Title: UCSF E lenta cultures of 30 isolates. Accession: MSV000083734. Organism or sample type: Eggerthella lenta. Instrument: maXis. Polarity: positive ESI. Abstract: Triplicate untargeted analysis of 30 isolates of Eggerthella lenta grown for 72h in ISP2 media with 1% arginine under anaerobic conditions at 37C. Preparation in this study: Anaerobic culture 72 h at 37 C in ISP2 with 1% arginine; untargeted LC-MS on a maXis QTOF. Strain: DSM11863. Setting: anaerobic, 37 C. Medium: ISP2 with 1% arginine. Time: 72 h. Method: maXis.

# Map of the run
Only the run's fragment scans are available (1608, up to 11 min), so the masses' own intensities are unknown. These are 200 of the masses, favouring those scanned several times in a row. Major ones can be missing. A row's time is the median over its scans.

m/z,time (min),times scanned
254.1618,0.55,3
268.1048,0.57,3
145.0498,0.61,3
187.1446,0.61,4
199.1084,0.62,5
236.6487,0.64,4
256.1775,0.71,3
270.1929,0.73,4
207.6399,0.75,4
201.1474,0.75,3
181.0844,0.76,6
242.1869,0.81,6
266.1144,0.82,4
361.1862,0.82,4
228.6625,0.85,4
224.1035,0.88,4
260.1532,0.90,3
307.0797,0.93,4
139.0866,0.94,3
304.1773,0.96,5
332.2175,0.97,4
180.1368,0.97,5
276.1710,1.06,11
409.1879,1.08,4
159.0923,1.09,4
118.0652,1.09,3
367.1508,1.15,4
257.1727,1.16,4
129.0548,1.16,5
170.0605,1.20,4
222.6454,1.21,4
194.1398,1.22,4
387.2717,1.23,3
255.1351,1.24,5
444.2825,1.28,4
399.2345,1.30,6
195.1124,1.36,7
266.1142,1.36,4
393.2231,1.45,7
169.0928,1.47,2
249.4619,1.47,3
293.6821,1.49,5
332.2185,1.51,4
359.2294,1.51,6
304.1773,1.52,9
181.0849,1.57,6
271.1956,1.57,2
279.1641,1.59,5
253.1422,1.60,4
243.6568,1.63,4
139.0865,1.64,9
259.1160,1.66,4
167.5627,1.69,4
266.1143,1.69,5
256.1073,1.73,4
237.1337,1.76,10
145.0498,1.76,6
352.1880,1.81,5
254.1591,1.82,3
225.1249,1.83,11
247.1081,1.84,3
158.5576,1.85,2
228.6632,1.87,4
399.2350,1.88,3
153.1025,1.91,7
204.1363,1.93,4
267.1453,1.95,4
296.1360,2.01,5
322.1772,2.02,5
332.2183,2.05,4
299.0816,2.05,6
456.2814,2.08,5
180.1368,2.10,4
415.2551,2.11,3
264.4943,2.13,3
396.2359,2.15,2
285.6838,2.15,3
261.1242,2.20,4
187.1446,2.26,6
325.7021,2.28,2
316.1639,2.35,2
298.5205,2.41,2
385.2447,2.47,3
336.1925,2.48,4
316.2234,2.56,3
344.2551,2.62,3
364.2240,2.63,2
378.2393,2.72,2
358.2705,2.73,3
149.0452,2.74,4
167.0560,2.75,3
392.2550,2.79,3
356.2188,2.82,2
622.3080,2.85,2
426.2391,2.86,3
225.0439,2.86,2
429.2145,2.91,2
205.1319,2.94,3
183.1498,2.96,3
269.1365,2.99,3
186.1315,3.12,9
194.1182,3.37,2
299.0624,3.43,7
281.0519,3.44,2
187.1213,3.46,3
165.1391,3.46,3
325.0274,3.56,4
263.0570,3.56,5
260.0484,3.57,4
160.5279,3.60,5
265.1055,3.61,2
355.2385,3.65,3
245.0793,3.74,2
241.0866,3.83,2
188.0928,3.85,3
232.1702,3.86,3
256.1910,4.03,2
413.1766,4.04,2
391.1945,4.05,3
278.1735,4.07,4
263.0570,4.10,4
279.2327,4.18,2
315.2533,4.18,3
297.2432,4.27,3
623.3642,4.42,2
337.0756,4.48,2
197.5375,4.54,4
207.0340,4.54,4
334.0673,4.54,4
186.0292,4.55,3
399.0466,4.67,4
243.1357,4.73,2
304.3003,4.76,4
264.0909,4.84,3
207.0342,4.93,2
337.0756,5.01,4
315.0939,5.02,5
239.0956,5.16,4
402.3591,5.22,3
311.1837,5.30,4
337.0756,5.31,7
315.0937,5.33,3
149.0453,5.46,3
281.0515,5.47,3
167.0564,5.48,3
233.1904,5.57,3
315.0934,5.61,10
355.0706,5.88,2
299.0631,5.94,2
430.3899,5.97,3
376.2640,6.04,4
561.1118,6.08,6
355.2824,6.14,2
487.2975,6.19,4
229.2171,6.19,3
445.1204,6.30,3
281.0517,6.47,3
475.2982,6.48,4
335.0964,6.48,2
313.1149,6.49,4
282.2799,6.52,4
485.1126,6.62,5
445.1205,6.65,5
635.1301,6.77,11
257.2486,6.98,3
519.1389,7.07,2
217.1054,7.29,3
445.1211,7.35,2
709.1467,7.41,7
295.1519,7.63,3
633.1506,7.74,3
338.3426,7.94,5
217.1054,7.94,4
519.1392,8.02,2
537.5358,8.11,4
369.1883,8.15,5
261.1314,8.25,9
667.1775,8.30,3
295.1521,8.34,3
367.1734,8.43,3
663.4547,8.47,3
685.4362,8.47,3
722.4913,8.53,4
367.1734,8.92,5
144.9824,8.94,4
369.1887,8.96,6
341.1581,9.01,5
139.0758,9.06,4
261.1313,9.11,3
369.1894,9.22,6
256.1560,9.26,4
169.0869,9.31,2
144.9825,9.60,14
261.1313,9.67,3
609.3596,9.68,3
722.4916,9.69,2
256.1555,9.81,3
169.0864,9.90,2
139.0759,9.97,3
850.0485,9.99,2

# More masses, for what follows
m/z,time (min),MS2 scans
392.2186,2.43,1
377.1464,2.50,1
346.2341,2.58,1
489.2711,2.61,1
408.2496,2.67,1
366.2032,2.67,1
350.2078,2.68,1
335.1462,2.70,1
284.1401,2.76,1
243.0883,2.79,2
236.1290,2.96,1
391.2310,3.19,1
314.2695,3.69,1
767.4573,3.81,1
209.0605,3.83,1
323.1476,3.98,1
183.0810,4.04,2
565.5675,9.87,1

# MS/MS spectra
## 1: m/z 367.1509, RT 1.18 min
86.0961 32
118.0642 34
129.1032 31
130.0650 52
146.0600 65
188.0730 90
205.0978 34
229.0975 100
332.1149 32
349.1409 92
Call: Likely 1-beta-D-Glucopyranosyl-L-tryptophan, NC(Cc1cn(C2OC(CO)C(O)C(O)C2O)c2ccccc12)C(=O)O or a close isomer (C17H22N2O7, [M+H]+).
Annotated peaks:
  86.0961 = C5H12N+
  129.1032 = C6H13N2O+
  130.0650 = C9H8N+
  146.0600 = C9H8NO+
  205.0978 = C11H13N2O2+
  229.0975 = C13H13N2O2+
  332.1149 = C17H18NO6+ (loss of H2O + NH3)
  349.1409 = C17H21N2O6+ (loss of H2O)

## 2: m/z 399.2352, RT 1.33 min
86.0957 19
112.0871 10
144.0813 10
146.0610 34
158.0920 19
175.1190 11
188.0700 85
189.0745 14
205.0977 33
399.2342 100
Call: Tentatively Pyroglutamylisoleucylarginine, CCC(C)C(NC(=O)C1CCC(=O)N1)C(=O)NC(CCCN=C(N)N)C(=O)O or a related isomer (C17H30N6O5, [M+H]+).
Annotated peaks:
  86.0957 = C5H12N+
  112.0871 = C5H10N3+
  144.0813 = C10H10N+
  146.0610 = C9H8NO+
  158.0920 = C6H12N3O2+
  175.1190 = C6H15N4O2+
  188.0700 = C11H10NO2+
  205.0977 = C11H13N2O2+
  399.2342 = C17H31N6O5+ precursor

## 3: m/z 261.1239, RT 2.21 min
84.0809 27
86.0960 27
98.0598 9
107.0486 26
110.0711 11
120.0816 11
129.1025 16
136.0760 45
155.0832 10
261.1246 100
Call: Tentatively cyclo(tyrosyl-prolyl), O=C1NC(Cc2ccc(O)cc2)C(=O)N2CCCC12 or a related isomer (C14H16N2O3, [M+H]+).
Annotated peaks:
  84.0809 = C5H10N+
  86.0960 = C5H12N+
  98.0598 = C5H8NO+
  107.0486 = C7H7O+
  120.0816 = C8H10N+
  129.1025 = C6H13N2O+
  136.0760 = C8H10NO+
  261.1246 = C14H17N2O3+ precursor

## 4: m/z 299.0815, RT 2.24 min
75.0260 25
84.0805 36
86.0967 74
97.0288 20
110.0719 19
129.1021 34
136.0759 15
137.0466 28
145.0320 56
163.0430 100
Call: [M+H]+ of C11H14N4O4S, probably 5'-Methylthioinosine, CSCC1OC(n2cnc3c(=O)[nH]cnc32)C(O)C1O.
Annotated peaks:
  75.0260 = C3H7S+
  84.0805 = C5H10N+
  86.0967 = C5H12N+
  97.0288 = C5H5O2+
  110.0719 = C5H8N3+
  136.0759 = C8H10NO+
  137.0466 = C5H5N4O+ (piece *n1cnc2c(=O)[nH]cnc21)
  145.0320 = C6H9O2S+
  163.0430 = C6H11O3S+ (piece *C1OC(CSC)C(O)C1O)
Chance of each structure for C11H14N4O4S [M+H]+:
  5'-Methylthioinosine, CSCC1OC(n2cnc3c(=O)[nH]cnc32)C(O)C1O, p=0.75
  none of these, p=0.25

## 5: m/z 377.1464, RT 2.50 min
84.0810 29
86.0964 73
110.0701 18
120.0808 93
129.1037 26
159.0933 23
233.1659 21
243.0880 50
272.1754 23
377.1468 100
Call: Tentatively Riboflavin, Cc1cc2nc3c(=O)[nH]c(=O)nc-3n(CC(O)C(O)C(O)CO)c2cc1C (C17H20N4O6, [M+H]+). Likely class: Pteridines and derivatives. A better scan would help confirm this.
Annotated peaks:
  84.0810 = C5H10N+
  86.0964 = C5H12N+
  120.0808 = C8H10N+
  233.1659 = C14H21N2O+
  377.1468 = C17H21N4O6+ precursor
Chance of each structure for C17H20N4O6 [M+H]+:
  Riboflavin, Cc1cc2nc3c(=O)[nH]c(=O)nc-3n(CC(O)C(O)C(O)CO)c2cc1C, p=0.57
  Cc1cc2nc3[nH]c(=O)n(CC(O)C(O)C(O)CO)c(=O)c3nc2cc1C, p=0.08
  Cc1cc2nc(-c3nnco3)c(=O)n(CC(O)C(O)C(O)CO)c2cc1C, p=0.07
  Cc1cccc2c1nc1c(=O)n(C)c(=O)nc-1n2CC(O)C(O)C(O)CO, p=0.06
  none of these, p=0.22

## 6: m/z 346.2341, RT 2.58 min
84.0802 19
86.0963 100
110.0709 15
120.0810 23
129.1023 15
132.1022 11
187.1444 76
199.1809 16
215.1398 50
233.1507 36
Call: Tentatively Ile-Thr-Leu, CCC(C)C(N)C(=O)NC(C(=O)NC(CC(C)C)C(=O)O)C(C)O or a related isomer (C16H31N3O5, [M+H]+). Likely class: Polypeptides.
Annotated peaks:
  84.0802 = C5H10N+
  86.0963 = C5H12N+
  110.0709 = C5H8N3+
  120.0810 = C8H10N+
  129.1023 = C6H13N2O+
  132.1022 = C6H14NO2+
  187.1444 = C9H19N2O2+
  199.1809 = C11H23N2O+
  215.1398 = C10H19N2O3+
  233.1507 = C10H21N2O4+

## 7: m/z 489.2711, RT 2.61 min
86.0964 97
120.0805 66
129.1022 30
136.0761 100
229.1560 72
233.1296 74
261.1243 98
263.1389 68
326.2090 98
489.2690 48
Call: Tentatively CC(C)CC(N)C(=O)N1CCCC1C(=O)NC(Cc1ccc(O)cc1)C(=O)N1CCCC1C(=O)O or a related isomer (C25H36N4O6, [M+H]+).
Annotated peaks:
  86.0964 = C5H12N+
  120.0805 = C8H10N+
  129.1022 = C6H13N2O+
  136.0761 = C8H10NO+
  229.1560 = C11H21N2O3+
  233.1296 = C13H17N2O2+
  261.1243 = C14H17N2O3+
  263.1389 = C14H19N2O3+
  326.2090 = C16H28N3O4+
  489.2690 = C25H37N4O6+ precursor

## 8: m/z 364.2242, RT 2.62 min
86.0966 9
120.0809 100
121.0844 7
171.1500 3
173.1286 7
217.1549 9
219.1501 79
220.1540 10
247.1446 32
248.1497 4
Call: Tentatively Val-Phe-Val, CC(C)C(N)C(=O)NC(Cc1ccccc1)C(=O)NC(C(=O)O)C(C)C or a related isomer (C19H29N3O4, [M+H]+). Likely class: Polypeptides.
Annotated peaks:
  86.0966 = C5H12N+
  120.0809 = C8H10N+
  173.1286 = C8H17N2O2+
  217.1549 = C10H21N2O3+
  219.1501 = C13H19N2O+
  247.1446 = C14H19N2O2+

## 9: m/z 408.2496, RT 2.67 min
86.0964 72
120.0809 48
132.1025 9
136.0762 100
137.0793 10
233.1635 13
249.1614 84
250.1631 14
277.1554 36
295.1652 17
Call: Tentatively Tyr-Leu-Ile, CCC(C)C(NC(=O)C(CC(C)C)NC(=O)C(N)Cc1ccc(O)cc1)C(=O)O or a related isomer (C21H33N3O5, [M+H]+).
Annotated peaks:
  86.0964 = C5H12N+
  120.0809 = C8H10N+
  132.1025 = C6H14NO2+
  136.0762 = C8H10NO+
  249.1614 = C14H21N2O2+
  277.1554 = C15H21N2O3+
  295.1652 = C15H23N2O4+

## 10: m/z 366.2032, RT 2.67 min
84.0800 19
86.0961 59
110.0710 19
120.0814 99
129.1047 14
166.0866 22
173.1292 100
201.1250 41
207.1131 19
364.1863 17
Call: Tentatively Leu-Ser-Phe, CC(C)CC(N)C(=O)NC(CO)C(=O)NC(Cc1ccccc1)C(=O)O or a related isomer (C18H27N3O5, [M+H]+). Likely class: Polypeptides.
Annotated peaks:
  84.0800 = C5H10N+
  86.0961 = C5H12N+
  110.0710 = C5H8N3+
  120.0814 = C8H10N+
  166.0866 = C9H12NO2+
  173.1292 = C8H17N2O2+
  201.1250 = C9H17N2O3+
  207.1131 = C11H15N2O2+

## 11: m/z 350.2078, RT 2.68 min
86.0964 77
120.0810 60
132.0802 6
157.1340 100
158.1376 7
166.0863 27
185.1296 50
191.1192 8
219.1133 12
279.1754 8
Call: Tentatively Ala-Leu-Phe, CC(C)CC(NC(=O)C(C)N)C(=O)NC(Cc1ccccc1)C(=O)O or a related isomer (C18H27N3O4, [M+H]+). Likely class: Polypeptides.
Annotated peaks:
  86.0964 = C5H12N+
  120.0810 = C8H10N+
  132.0802 = C9H10N+
  157.1340 = C8H17N2O+
  166.0863 = C9H12NO2+
  185.1296 = C9H17N2O2+
  191.1192 = C11H15N2O+
  219.1133 = C12H15N2O2+
Chance of each structure for C18H27N3O4 [M+H]+:
  Ala-Leu-Phe, CC(C)CC(NC(=O)C(C)N)C(=O)NC(Cc1ccccc1)C(=O)O, p=0.40
  Ala-Ile-Phe, CCC(C)C(NC(=O)C(C)N)C(=O)NC(Cc1ccccc1)C(=O)O, p=0.04
  Ala-Phe-Leu, CC(C)CC(NC(=O)C(Cc1ccccc1)NC(=O)C(C)N)C(=O)O, p=0.03
  none of these, p=0.53

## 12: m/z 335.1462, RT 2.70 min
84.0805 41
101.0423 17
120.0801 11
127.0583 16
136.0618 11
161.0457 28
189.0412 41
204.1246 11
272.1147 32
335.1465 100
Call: Tentatively Lipoyllysine, NC(CCCCNC(=O)CCCCC1CCSS1)C(=O)O (C14H26N2O3S2, [M+H]+). Likely class: Dithiolanes.
Annotated peaks:
  84.0805 = C5H10N+
  101.0423 = C5H9S+
  120.0801 = C8H10N+
  127.0583 = C7H11S+
  161.0457 = C7H13S2+
  189.0412 = C8H13OS2+
  272.1147 = C13H22NOS2+ (loss of CH5NO2)
  335.1465 = C14H27N2O3S2+ precursor
Chance of each structure for C14H26N2O3S2 [M+H]+:
  Lipoyllysine, NC(CCCCNC(=O)CCCCC1CCSS1)C(=O)O, p=0.57
  none of these, p=0.43

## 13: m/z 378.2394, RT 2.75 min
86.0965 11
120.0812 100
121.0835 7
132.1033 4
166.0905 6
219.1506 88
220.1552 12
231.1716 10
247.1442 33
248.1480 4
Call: Tentatively Phe-Leu-Val, CC(C)CC(NC(=O)C(N)Cc1ccccc1)C(=O)NC(C(=O)O)C(C)C or a related isomer (C20H31N3O4, [M+H]+).
Annotated peaks:
  86.0965 = C5H12N+
  120.0812 = C8H10N+
  219.1506 = C13H19N2O+
  231.1716 = C11H23N2O3+
  247.1442 = C14H19N2O2+

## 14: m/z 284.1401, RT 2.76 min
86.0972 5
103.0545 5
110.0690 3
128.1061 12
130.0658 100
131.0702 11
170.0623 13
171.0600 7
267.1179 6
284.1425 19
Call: cyclo(L-Trp-L-Pro), O=C1NC(Cc2c[nH]c3ccccc23)C(=O)N2CCCC12 or a close isomer (C16H17N3O2, [M+H]+). A better scan would help confirm this.
Annotated peaks:
  86.0972 = C5H12N+
  103.0545 = C8H7+
  130.0658 = C9H8N+
  284.1425 = C16H18N3O2+ precursor

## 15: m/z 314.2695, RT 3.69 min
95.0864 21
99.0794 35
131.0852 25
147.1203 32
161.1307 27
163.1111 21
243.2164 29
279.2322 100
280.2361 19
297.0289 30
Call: A weak lead: FA 18:2;O, C18H32O3, [M+NH4]+. Much of the strong signal is not assigned to this ion.

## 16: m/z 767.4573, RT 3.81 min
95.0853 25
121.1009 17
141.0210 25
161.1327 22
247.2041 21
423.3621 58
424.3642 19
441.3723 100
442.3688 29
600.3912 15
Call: Likely Soyasaponin IV, CC1(C)CC(O)C2(C)CCC3(C)C(=CCC4C5(C)CCC(OC6OC(C(=O)O)C(O)C(O)C6OC6OCC(O)C(O)C6O)C(C)(CO)C5CCC43C)C2C1 or a close isomer (C41H66O13, [M+H]+).
Annotated peaks:
  95.0853 = C7H11+
  121.1009 = C9H13+
  161.1327 = C12H17+
  423.3621 = C30H47O+
  441.3723 = C30H49O2+
  600.3912 = C32H56O10+•
Chance of each structure for C41H66O13 [M+H]+:
  Soyasaponin IV, CC1(C)CC(O)C2(C)CCC3(C)C(=CCC4C5(C)CCC(OC6OC(C(=O)O)C(O)C(O)C6OC6OCC(O)C(O)C6O)C(C)(CO)C5CCC43C)C2C1, p=0.30
  CC1(C)CC(O)C2(C)CCC3(C)C(=CCC4C5(C)CCC(OC6OC(C(=O)O)C(O)C(O)C6OC6OC(CO)C(O)C6O)C(C)(CO)C5CCC43C)C2C1, p=0.05
  none of these, p=0.65

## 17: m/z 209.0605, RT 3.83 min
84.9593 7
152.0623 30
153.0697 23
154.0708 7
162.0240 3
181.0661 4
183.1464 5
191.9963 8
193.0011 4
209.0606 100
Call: Likely Phenanthrenequinone, O=C1C(=O)c2ccccc2-c2ccccc21 or a close isomer (C14H8O2, [M+H]+).
Annotated peaks:
  152.0623 = C12H8+•
  153.0697 = C12H9+ (loss of C2O2)
  181.0661 = C13H9O+ (loss of CO)
  209.0606 = C14H9O2+ precursor
Chance of each structure for C14H8O2 [M+H]+:
  Phenanthrenequinone, O=C1C(=O)c2ccccc2-c2ccccc21, p=0.30
  O=C1C=Cc2cccc3cccc(c23)C1=O, p=0.03
  none of these, p=0.67

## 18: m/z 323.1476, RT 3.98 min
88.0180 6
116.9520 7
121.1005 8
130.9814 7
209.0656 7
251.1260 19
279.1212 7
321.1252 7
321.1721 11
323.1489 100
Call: Tentatively Azapropazone, CCCC1C(=O)N2C(N(C)C)=Nc3ccc(C)cc3N2C1=O (C16H20N4O2, [M+Na]+).

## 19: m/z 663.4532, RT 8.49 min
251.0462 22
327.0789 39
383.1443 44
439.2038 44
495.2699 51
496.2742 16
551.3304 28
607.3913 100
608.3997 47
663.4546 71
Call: C42H63O4P, [M+H]+: Tris(2,4-di-tert-butylphenyl)phosphate or an isomer (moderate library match). CC(C)(C)c1ccc(OP(=O)(Oc2ccc(C(C)(C)C)cc2C(C)(C)C)Oc2ccc(C(C)(C)C)cc2C(C)(C)C)c(C(C)(C)C)c1. Belongs to Organic acids and derivatives / Organic phosphoric acids and derivatives.
Annotated peaks:
  327.0789 = C18H16O4P+
  439.2038 = C26H32O4P+
  495.2699 = C30H40O4P+
  551.3304 = C34H48O4P+
  607.3913 = C38H56O4P+ (loss of C4H8)
  608.3997 = C38H57O4P+•
  663.4546 = C42H64O4P+ precursor

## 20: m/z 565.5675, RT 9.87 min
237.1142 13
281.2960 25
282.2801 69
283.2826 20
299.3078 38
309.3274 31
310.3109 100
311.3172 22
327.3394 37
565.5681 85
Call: Likely N-[2-(hexadecanoylamino)ethyl]octadecanamide, CCCCCCCCCCCCCCCCCC(=O)NCCNC(=O)CCCCCCCCCCCCCCC or a close isomer (C36H72N2O2, [M+H]+).
Annotated peaks:
  281.2960 = C18H37N2+
  282.2801 = C18H36NO+
  299.3078 = C18H39N2O+
  309.3274 = C20H41N2+
  310.3109 = C20H40NO+
  327.3394 = C20H43N2O+
  565.5681 = C36H73N2O2+ precursor

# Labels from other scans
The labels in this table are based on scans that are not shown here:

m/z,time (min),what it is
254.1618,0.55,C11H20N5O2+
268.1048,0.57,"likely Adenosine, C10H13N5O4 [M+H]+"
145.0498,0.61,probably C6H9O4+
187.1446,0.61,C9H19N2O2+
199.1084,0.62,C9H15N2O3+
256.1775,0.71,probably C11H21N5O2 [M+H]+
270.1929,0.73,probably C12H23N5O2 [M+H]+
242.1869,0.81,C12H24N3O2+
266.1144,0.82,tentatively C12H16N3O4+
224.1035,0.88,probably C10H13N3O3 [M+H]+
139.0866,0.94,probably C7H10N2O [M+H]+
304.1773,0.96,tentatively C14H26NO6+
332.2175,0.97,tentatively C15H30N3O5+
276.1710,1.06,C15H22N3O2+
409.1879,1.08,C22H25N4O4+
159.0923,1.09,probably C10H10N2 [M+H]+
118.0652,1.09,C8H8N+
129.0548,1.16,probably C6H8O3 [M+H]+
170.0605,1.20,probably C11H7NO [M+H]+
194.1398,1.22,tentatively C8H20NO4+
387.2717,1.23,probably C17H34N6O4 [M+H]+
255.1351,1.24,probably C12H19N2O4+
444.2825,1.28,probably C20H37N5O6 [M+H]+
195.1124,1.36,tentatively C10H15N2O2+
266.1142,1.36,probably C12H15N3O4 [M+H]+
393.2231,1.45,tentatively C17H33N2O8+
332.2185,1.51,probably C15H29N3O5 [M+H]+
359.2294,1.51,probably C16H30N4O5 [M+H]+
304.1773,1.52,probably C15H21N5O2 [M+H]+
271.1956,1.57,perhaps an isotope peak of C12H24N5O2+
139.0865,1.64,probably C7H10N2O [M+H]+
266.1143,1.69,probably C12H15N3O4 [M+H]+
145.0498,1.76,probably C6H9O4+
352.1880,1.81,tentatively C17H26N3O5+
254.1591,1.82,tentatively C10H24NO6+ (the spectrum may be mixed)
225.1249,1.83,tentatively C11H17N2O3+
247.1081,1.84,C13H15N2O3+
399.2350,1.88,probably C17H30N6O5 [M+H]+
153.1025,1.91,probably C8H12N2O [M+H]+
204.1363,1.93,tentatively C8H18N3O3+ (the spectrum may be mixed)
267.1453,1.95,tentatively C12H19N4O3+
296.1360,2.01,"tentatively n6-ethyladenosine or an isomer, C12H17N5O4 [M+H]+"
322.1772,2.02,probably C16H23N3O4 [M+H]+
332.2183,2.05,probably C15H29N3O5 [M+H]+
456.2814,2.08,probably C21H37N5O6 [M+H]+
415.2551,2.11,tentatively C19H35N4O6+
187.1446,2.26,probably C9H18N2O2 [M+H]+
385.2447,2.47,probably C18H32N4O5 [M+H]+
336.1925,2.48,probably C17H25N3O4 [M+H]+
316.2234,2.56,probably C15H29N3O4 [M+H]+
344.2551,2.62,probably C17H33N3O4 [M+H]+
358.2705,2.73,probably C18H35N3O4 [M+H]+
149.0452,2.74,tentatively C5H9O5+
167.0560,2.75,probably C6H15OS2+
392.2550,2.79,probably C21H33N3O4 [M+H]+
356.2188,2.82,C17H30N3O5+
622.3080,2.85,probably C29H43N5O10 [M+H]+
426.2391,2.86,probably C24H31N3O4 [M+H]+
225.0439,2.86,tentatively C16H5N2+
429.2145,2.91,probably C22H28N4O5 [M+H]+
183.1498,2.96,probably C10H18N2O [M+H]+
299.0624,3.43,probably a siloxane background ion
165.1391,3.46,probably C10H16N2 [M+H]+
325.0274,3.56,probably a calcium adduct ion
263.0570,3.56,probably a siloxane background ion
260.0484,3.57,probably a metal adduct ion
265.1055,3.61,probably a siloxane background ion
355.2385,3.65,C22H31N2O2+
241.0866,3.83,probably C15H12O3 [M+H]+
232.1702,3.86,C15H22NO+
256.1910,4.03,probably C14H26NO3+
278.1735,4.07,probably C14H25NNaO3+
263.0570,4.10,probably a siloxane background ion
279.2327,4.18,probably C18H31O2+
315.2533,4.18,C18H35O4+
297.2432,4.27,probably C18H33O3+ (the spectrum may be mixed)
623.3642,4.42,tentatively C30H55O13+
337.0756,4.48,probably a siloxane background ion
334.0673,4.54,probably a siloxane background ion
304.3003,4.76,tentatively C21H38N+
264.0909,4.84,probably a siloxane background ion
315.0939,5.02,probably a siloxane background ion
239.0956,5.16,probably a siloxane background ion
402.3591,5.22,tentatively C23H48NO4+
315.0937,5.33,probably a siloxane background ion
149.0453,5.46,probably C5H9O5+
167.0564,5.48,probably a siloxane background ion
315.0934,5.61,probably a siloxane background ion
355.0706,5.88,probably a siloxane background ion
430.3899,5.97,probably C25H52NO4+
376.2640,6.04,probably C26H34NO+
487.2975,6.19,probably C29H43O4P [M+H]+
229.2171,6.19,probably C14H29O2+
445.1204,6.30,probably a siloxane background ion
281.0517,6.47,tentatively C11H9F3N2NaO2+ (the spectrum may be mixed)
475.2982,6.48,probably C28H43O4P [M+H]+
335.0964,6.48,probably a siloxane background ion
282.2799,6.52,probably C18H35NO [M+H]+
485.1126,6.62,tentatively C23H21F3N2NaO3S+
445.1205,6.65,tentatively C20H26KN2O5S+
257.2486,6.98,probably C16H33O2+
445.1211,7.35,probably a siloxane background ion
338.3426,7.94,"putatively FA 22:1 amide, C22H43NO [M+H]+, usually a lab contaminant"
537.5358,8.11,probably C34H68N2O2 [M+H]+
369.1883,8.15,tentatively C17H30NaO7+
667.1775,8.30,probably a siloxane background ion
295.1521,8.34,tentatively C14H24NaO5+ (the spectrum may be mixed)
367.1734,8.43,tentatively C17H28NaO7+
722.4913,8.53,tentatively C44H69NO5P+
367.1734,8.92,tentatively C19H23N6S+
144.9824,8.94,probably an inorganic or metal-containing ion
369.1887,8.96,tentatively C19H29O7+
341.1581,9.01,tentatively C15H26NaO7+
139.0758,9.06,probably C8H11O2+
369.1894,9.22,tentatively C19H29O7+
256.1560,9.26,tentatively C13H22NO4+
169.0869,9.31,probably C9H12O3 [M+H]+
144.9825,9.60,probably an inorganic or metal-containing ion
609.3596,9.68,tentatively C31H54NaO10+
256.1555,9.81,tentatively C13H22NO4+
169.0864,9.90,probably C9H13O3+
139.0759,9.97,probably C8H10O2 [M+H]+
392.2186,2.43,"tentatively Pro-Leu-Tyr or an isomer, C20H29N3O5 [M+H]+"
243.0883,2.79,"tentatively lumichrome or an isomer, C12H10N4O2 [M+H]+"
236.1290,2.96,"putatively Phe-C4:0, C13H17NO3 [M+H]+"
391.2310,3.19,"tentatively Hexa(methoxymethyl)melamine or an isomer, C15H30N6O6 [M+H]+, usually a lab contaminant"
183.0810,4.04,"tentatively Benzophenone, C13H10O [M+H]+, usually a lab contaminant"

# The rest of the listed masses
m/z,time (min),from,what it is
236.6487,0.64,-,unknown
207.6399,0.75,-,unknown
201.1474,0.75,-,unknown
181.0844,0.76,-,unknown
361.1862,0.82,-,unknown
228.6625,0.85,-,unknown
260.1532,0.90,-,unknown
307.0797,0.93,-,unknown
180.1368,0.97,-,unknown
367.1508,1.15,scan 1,"likely 1-beta-D-Glucopyranosyl-L-tryptophan or an isomer, C17H22N2O7 [M+H]+"
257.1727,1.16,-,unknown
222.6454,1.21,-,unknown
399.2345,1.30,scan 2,"tentatively Pyroglutamylisoleucylarginine or an isomer, C17H30N6O5 [M+H]+"
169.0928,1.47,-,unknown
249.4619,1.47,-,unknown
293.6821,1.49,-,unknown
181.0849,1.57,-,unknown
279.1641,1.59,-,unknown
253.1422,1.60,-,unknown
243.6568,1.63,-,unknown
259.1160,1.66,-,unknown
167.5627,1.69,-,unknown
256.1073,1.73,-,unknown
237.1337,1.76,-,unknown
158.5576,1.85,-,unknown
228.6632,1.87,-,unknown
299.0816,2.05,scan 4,"likely 5'-Methylthioinosine, C11H14N4O4S [M+H]+"
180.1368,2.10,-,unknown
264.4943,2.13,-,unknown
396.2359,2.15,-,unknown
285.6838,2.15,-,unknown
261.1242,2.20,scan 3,"tentatively cyclo(tyrosyl-prolyl) or an isomer, C14H16N2O3 [M+H]+"
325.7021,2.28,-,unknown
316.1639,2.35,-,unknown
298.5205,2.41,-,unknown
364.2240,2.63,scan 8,"tentatively Val-Phe-Val or an isomer, C19H29N3O4 [M+H]+"
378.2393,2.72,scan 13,"tentatively Phe-Leu-Val or an isomer, C20H31N3O4 [M+H]+"
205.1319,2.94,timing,probably [M+Na]+ of the molecule that gives 183.1498 (C10H18N2O)
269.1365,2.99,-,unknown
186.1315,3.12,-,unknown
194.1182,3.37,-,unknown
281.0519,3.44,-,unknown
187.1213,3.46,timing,probably [M+Na]+ of the molecule that gives 165.1391 (C10H16N2)
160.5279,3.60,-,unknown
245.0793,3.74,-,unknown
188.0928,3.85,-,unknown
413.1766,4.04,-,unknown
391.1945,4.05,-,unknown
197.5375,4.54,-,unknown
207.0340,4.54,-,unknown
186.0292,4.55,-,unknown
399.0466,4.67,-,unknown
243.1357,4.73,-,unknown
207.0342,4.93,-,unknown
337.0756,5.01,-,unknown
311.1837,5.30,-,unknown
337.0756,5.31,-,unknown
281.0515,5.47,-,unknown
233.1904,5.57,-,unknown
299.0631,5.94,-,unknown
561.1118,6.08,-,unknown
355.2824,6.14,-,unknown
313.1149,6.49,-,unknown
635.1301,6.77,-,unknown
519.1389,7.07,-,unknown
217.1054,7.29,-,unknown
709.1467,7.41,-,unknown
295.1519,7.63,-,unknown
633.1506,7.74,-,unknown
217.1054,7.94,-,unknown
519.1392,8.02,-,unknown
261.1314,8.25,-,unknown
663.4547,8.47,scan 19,"tentatively Tris(2,4-di-tert-butylphenyl)phosphate or an isomer, C42H63O4P [M+H]+, usually a lab contaminant"
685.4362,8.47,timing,"probably [M+Na]+ of the molecule that gives 663.4547 (tentatively Tris(2,4-di-tert-butylphenyl)phosphate or an isomer), usually a lab contaminant"
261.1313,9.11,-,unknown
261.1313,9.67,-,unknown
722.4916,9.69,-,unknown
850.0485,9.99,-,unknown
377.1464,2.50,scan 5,"tentatively Riboflavin, C17H20N4O6 [M+H]+"
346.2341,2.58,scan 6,"tentatively Ile-Thr-Leu or an isomer, C16H31N3O5 [M+H]+"
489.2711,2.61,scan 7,"tentatively CC(C)CC(N)C(=O)N1CCCC1C(=O)NC(Cc1ccc(O)cc1)C(=O)N1CCCC1C(=O)O or an isomer, C25H36N4O6 [M+H]+"
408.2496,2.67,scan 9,"tentatively Tyr-Leu-Ile or an isomer, C21H33N3O5 [M+H]+"
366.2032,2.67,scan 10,"tentatively Leu-Ser-Phe or an isomer, C18H27N3O5 [M+H]+"
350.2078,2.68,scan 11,"tentatively Ala-Leu-Phe or an isomer, C18H27N3O4 [M+H]+"
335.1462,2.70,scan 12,"tentatively Lipoyllysine, C14H26N2O3S2 [M+H]+"
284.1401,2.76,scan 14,"likely cyclo(L-Trp-L-Pro) or an isomer, C16H17N3O2 [M+H]+"
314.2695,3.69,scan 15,"tentatively FA 18:2;O, C18H32O3 [M+NH4]+ (the spectrum may be mixed)"
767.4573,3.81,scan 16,"likely Soyasaponin IV or an isomer, C41H66O13 [M+H]+"
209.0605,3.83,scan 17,"likely Phenanthrenequinone or an isomer, C14H8O2 [M+H]+"
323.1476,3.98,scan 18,"tentatively Azapropazone, C16H20N4O2 [M+Na]+"
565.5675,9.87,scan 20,"likely N-[2-(hexadecanoylamino)ethyl]octadecanamide or an isomer, C36H72N2O2 [M+H]+, usually a lab contaminant"

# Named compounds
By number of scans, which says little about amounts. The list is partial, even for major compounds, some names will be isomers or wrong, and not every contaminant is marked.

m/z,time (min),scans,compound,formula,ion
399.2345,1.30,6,tentatively Pyroglutamylisoleucylarginine or an isomer,C17H30N6O5,[M+H]+
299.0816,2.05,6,likely 5'-Methylthioinosine,C11H14N4O4S,[M+H]+
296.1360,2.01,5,tentatively n6-ethyladenosine or an isomer,C12H17N5O4,[M+H]+
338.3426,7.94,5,"putatively FA 22:1 amide, usually a lab contaminant",C22H43NO,[M+H]+
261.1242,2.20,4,tentatively cyclo(tyrosyl-prolyl) or an isomer,C14H16N2O3,[M+H]+
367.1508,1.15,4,likely 1-beta-D-Glucopyranosyl-L-tryptophan or an isomer,C17H22N2O7,[M+H]+
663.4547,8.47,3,"tentatively Tris(2,4-di-tert-butylphenyl)phosphate or an isomer, usually a lab contaminant",C42H63O4P,[M+H]+
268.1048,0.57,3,likely Adenosine,C10H13N5O4,[M+H]+
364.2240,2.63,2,tentatively Val-Phe-Val or an isomer,C19H29N3O4,[M+H]+
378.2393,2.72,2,tentatively Phe-Leu-Val or an isomer,C20H31N3O4,[M+H]+
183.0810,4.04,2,"tentatively Benzophenone, usually a lab contaminant",C13H10O,[M+H]+
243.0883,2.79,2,tentatively lumichrome or an isomer,C12H10N4O2,[M+H]+
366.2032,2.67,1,tentatively Leu-Ser-Phe or an isomer,C18H27N3O5,[M+H]+
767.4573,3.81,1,likely Soyasaponin IV or an isomer,C41H66O13,[M+H]+
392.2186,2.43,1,tentatively Pro-Leu-Tyr or an isomer,C20H29N3O5,[M+H]+
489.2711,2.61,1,tentatively CC(C)CC(N)C(=O)N1CCCC1C(=O)NC(Cc1ccc(O)cc1)C(=O)N1CCCC1C(=O)O or an isomer,C25H36N4O6,[M+H]+
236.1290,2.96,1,putatively Phe-C4:0,C13H17NO3,[M+H]+
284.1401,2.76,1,likely cyclo(L-Trp-L-Pro) or an isomer,C16H17N3O2,[M+H]+
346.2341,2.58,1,tentatively Ile-Thr-Leu or an isomer,C16H31N3O5,[M+H]+
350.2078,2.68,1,tentatively Ala-Leu-Phe or an isomer,C18H27N3O4,[M+H]+
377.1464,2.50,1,tentatively Riboflavin,C17H20N4O6,[M+H]+
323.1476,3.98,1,tentatively Azapropazone,C16H20N4O2,[M+Na]+
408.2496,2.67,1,tentatively Tyr-Leu-Ile or an isomer,C21H33N3O5,[M+H]+
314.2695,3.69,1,tentatively FA 18:2;O (the spectrum may be mixed),C18H32O3,[M+NH4]+
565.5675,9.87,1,"likely N-[2-(hexadecanoylamino)ethyl]octadecanamide or an isomer, usually a lab contaminant",C36H72N2O2,[M+H]+
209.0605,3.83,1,likely Phenanthrenequinone or an isomer,C14H8O2,[M+H]+
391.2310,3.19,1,"tentatively Hexa(methoxymethyl)melamine or an isomer, usually a lab contaminant",C15H30N6O6,[M+H]+
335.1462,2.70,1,tentatively Lipoyllysine,C14H26N2O3S2,[M+H]+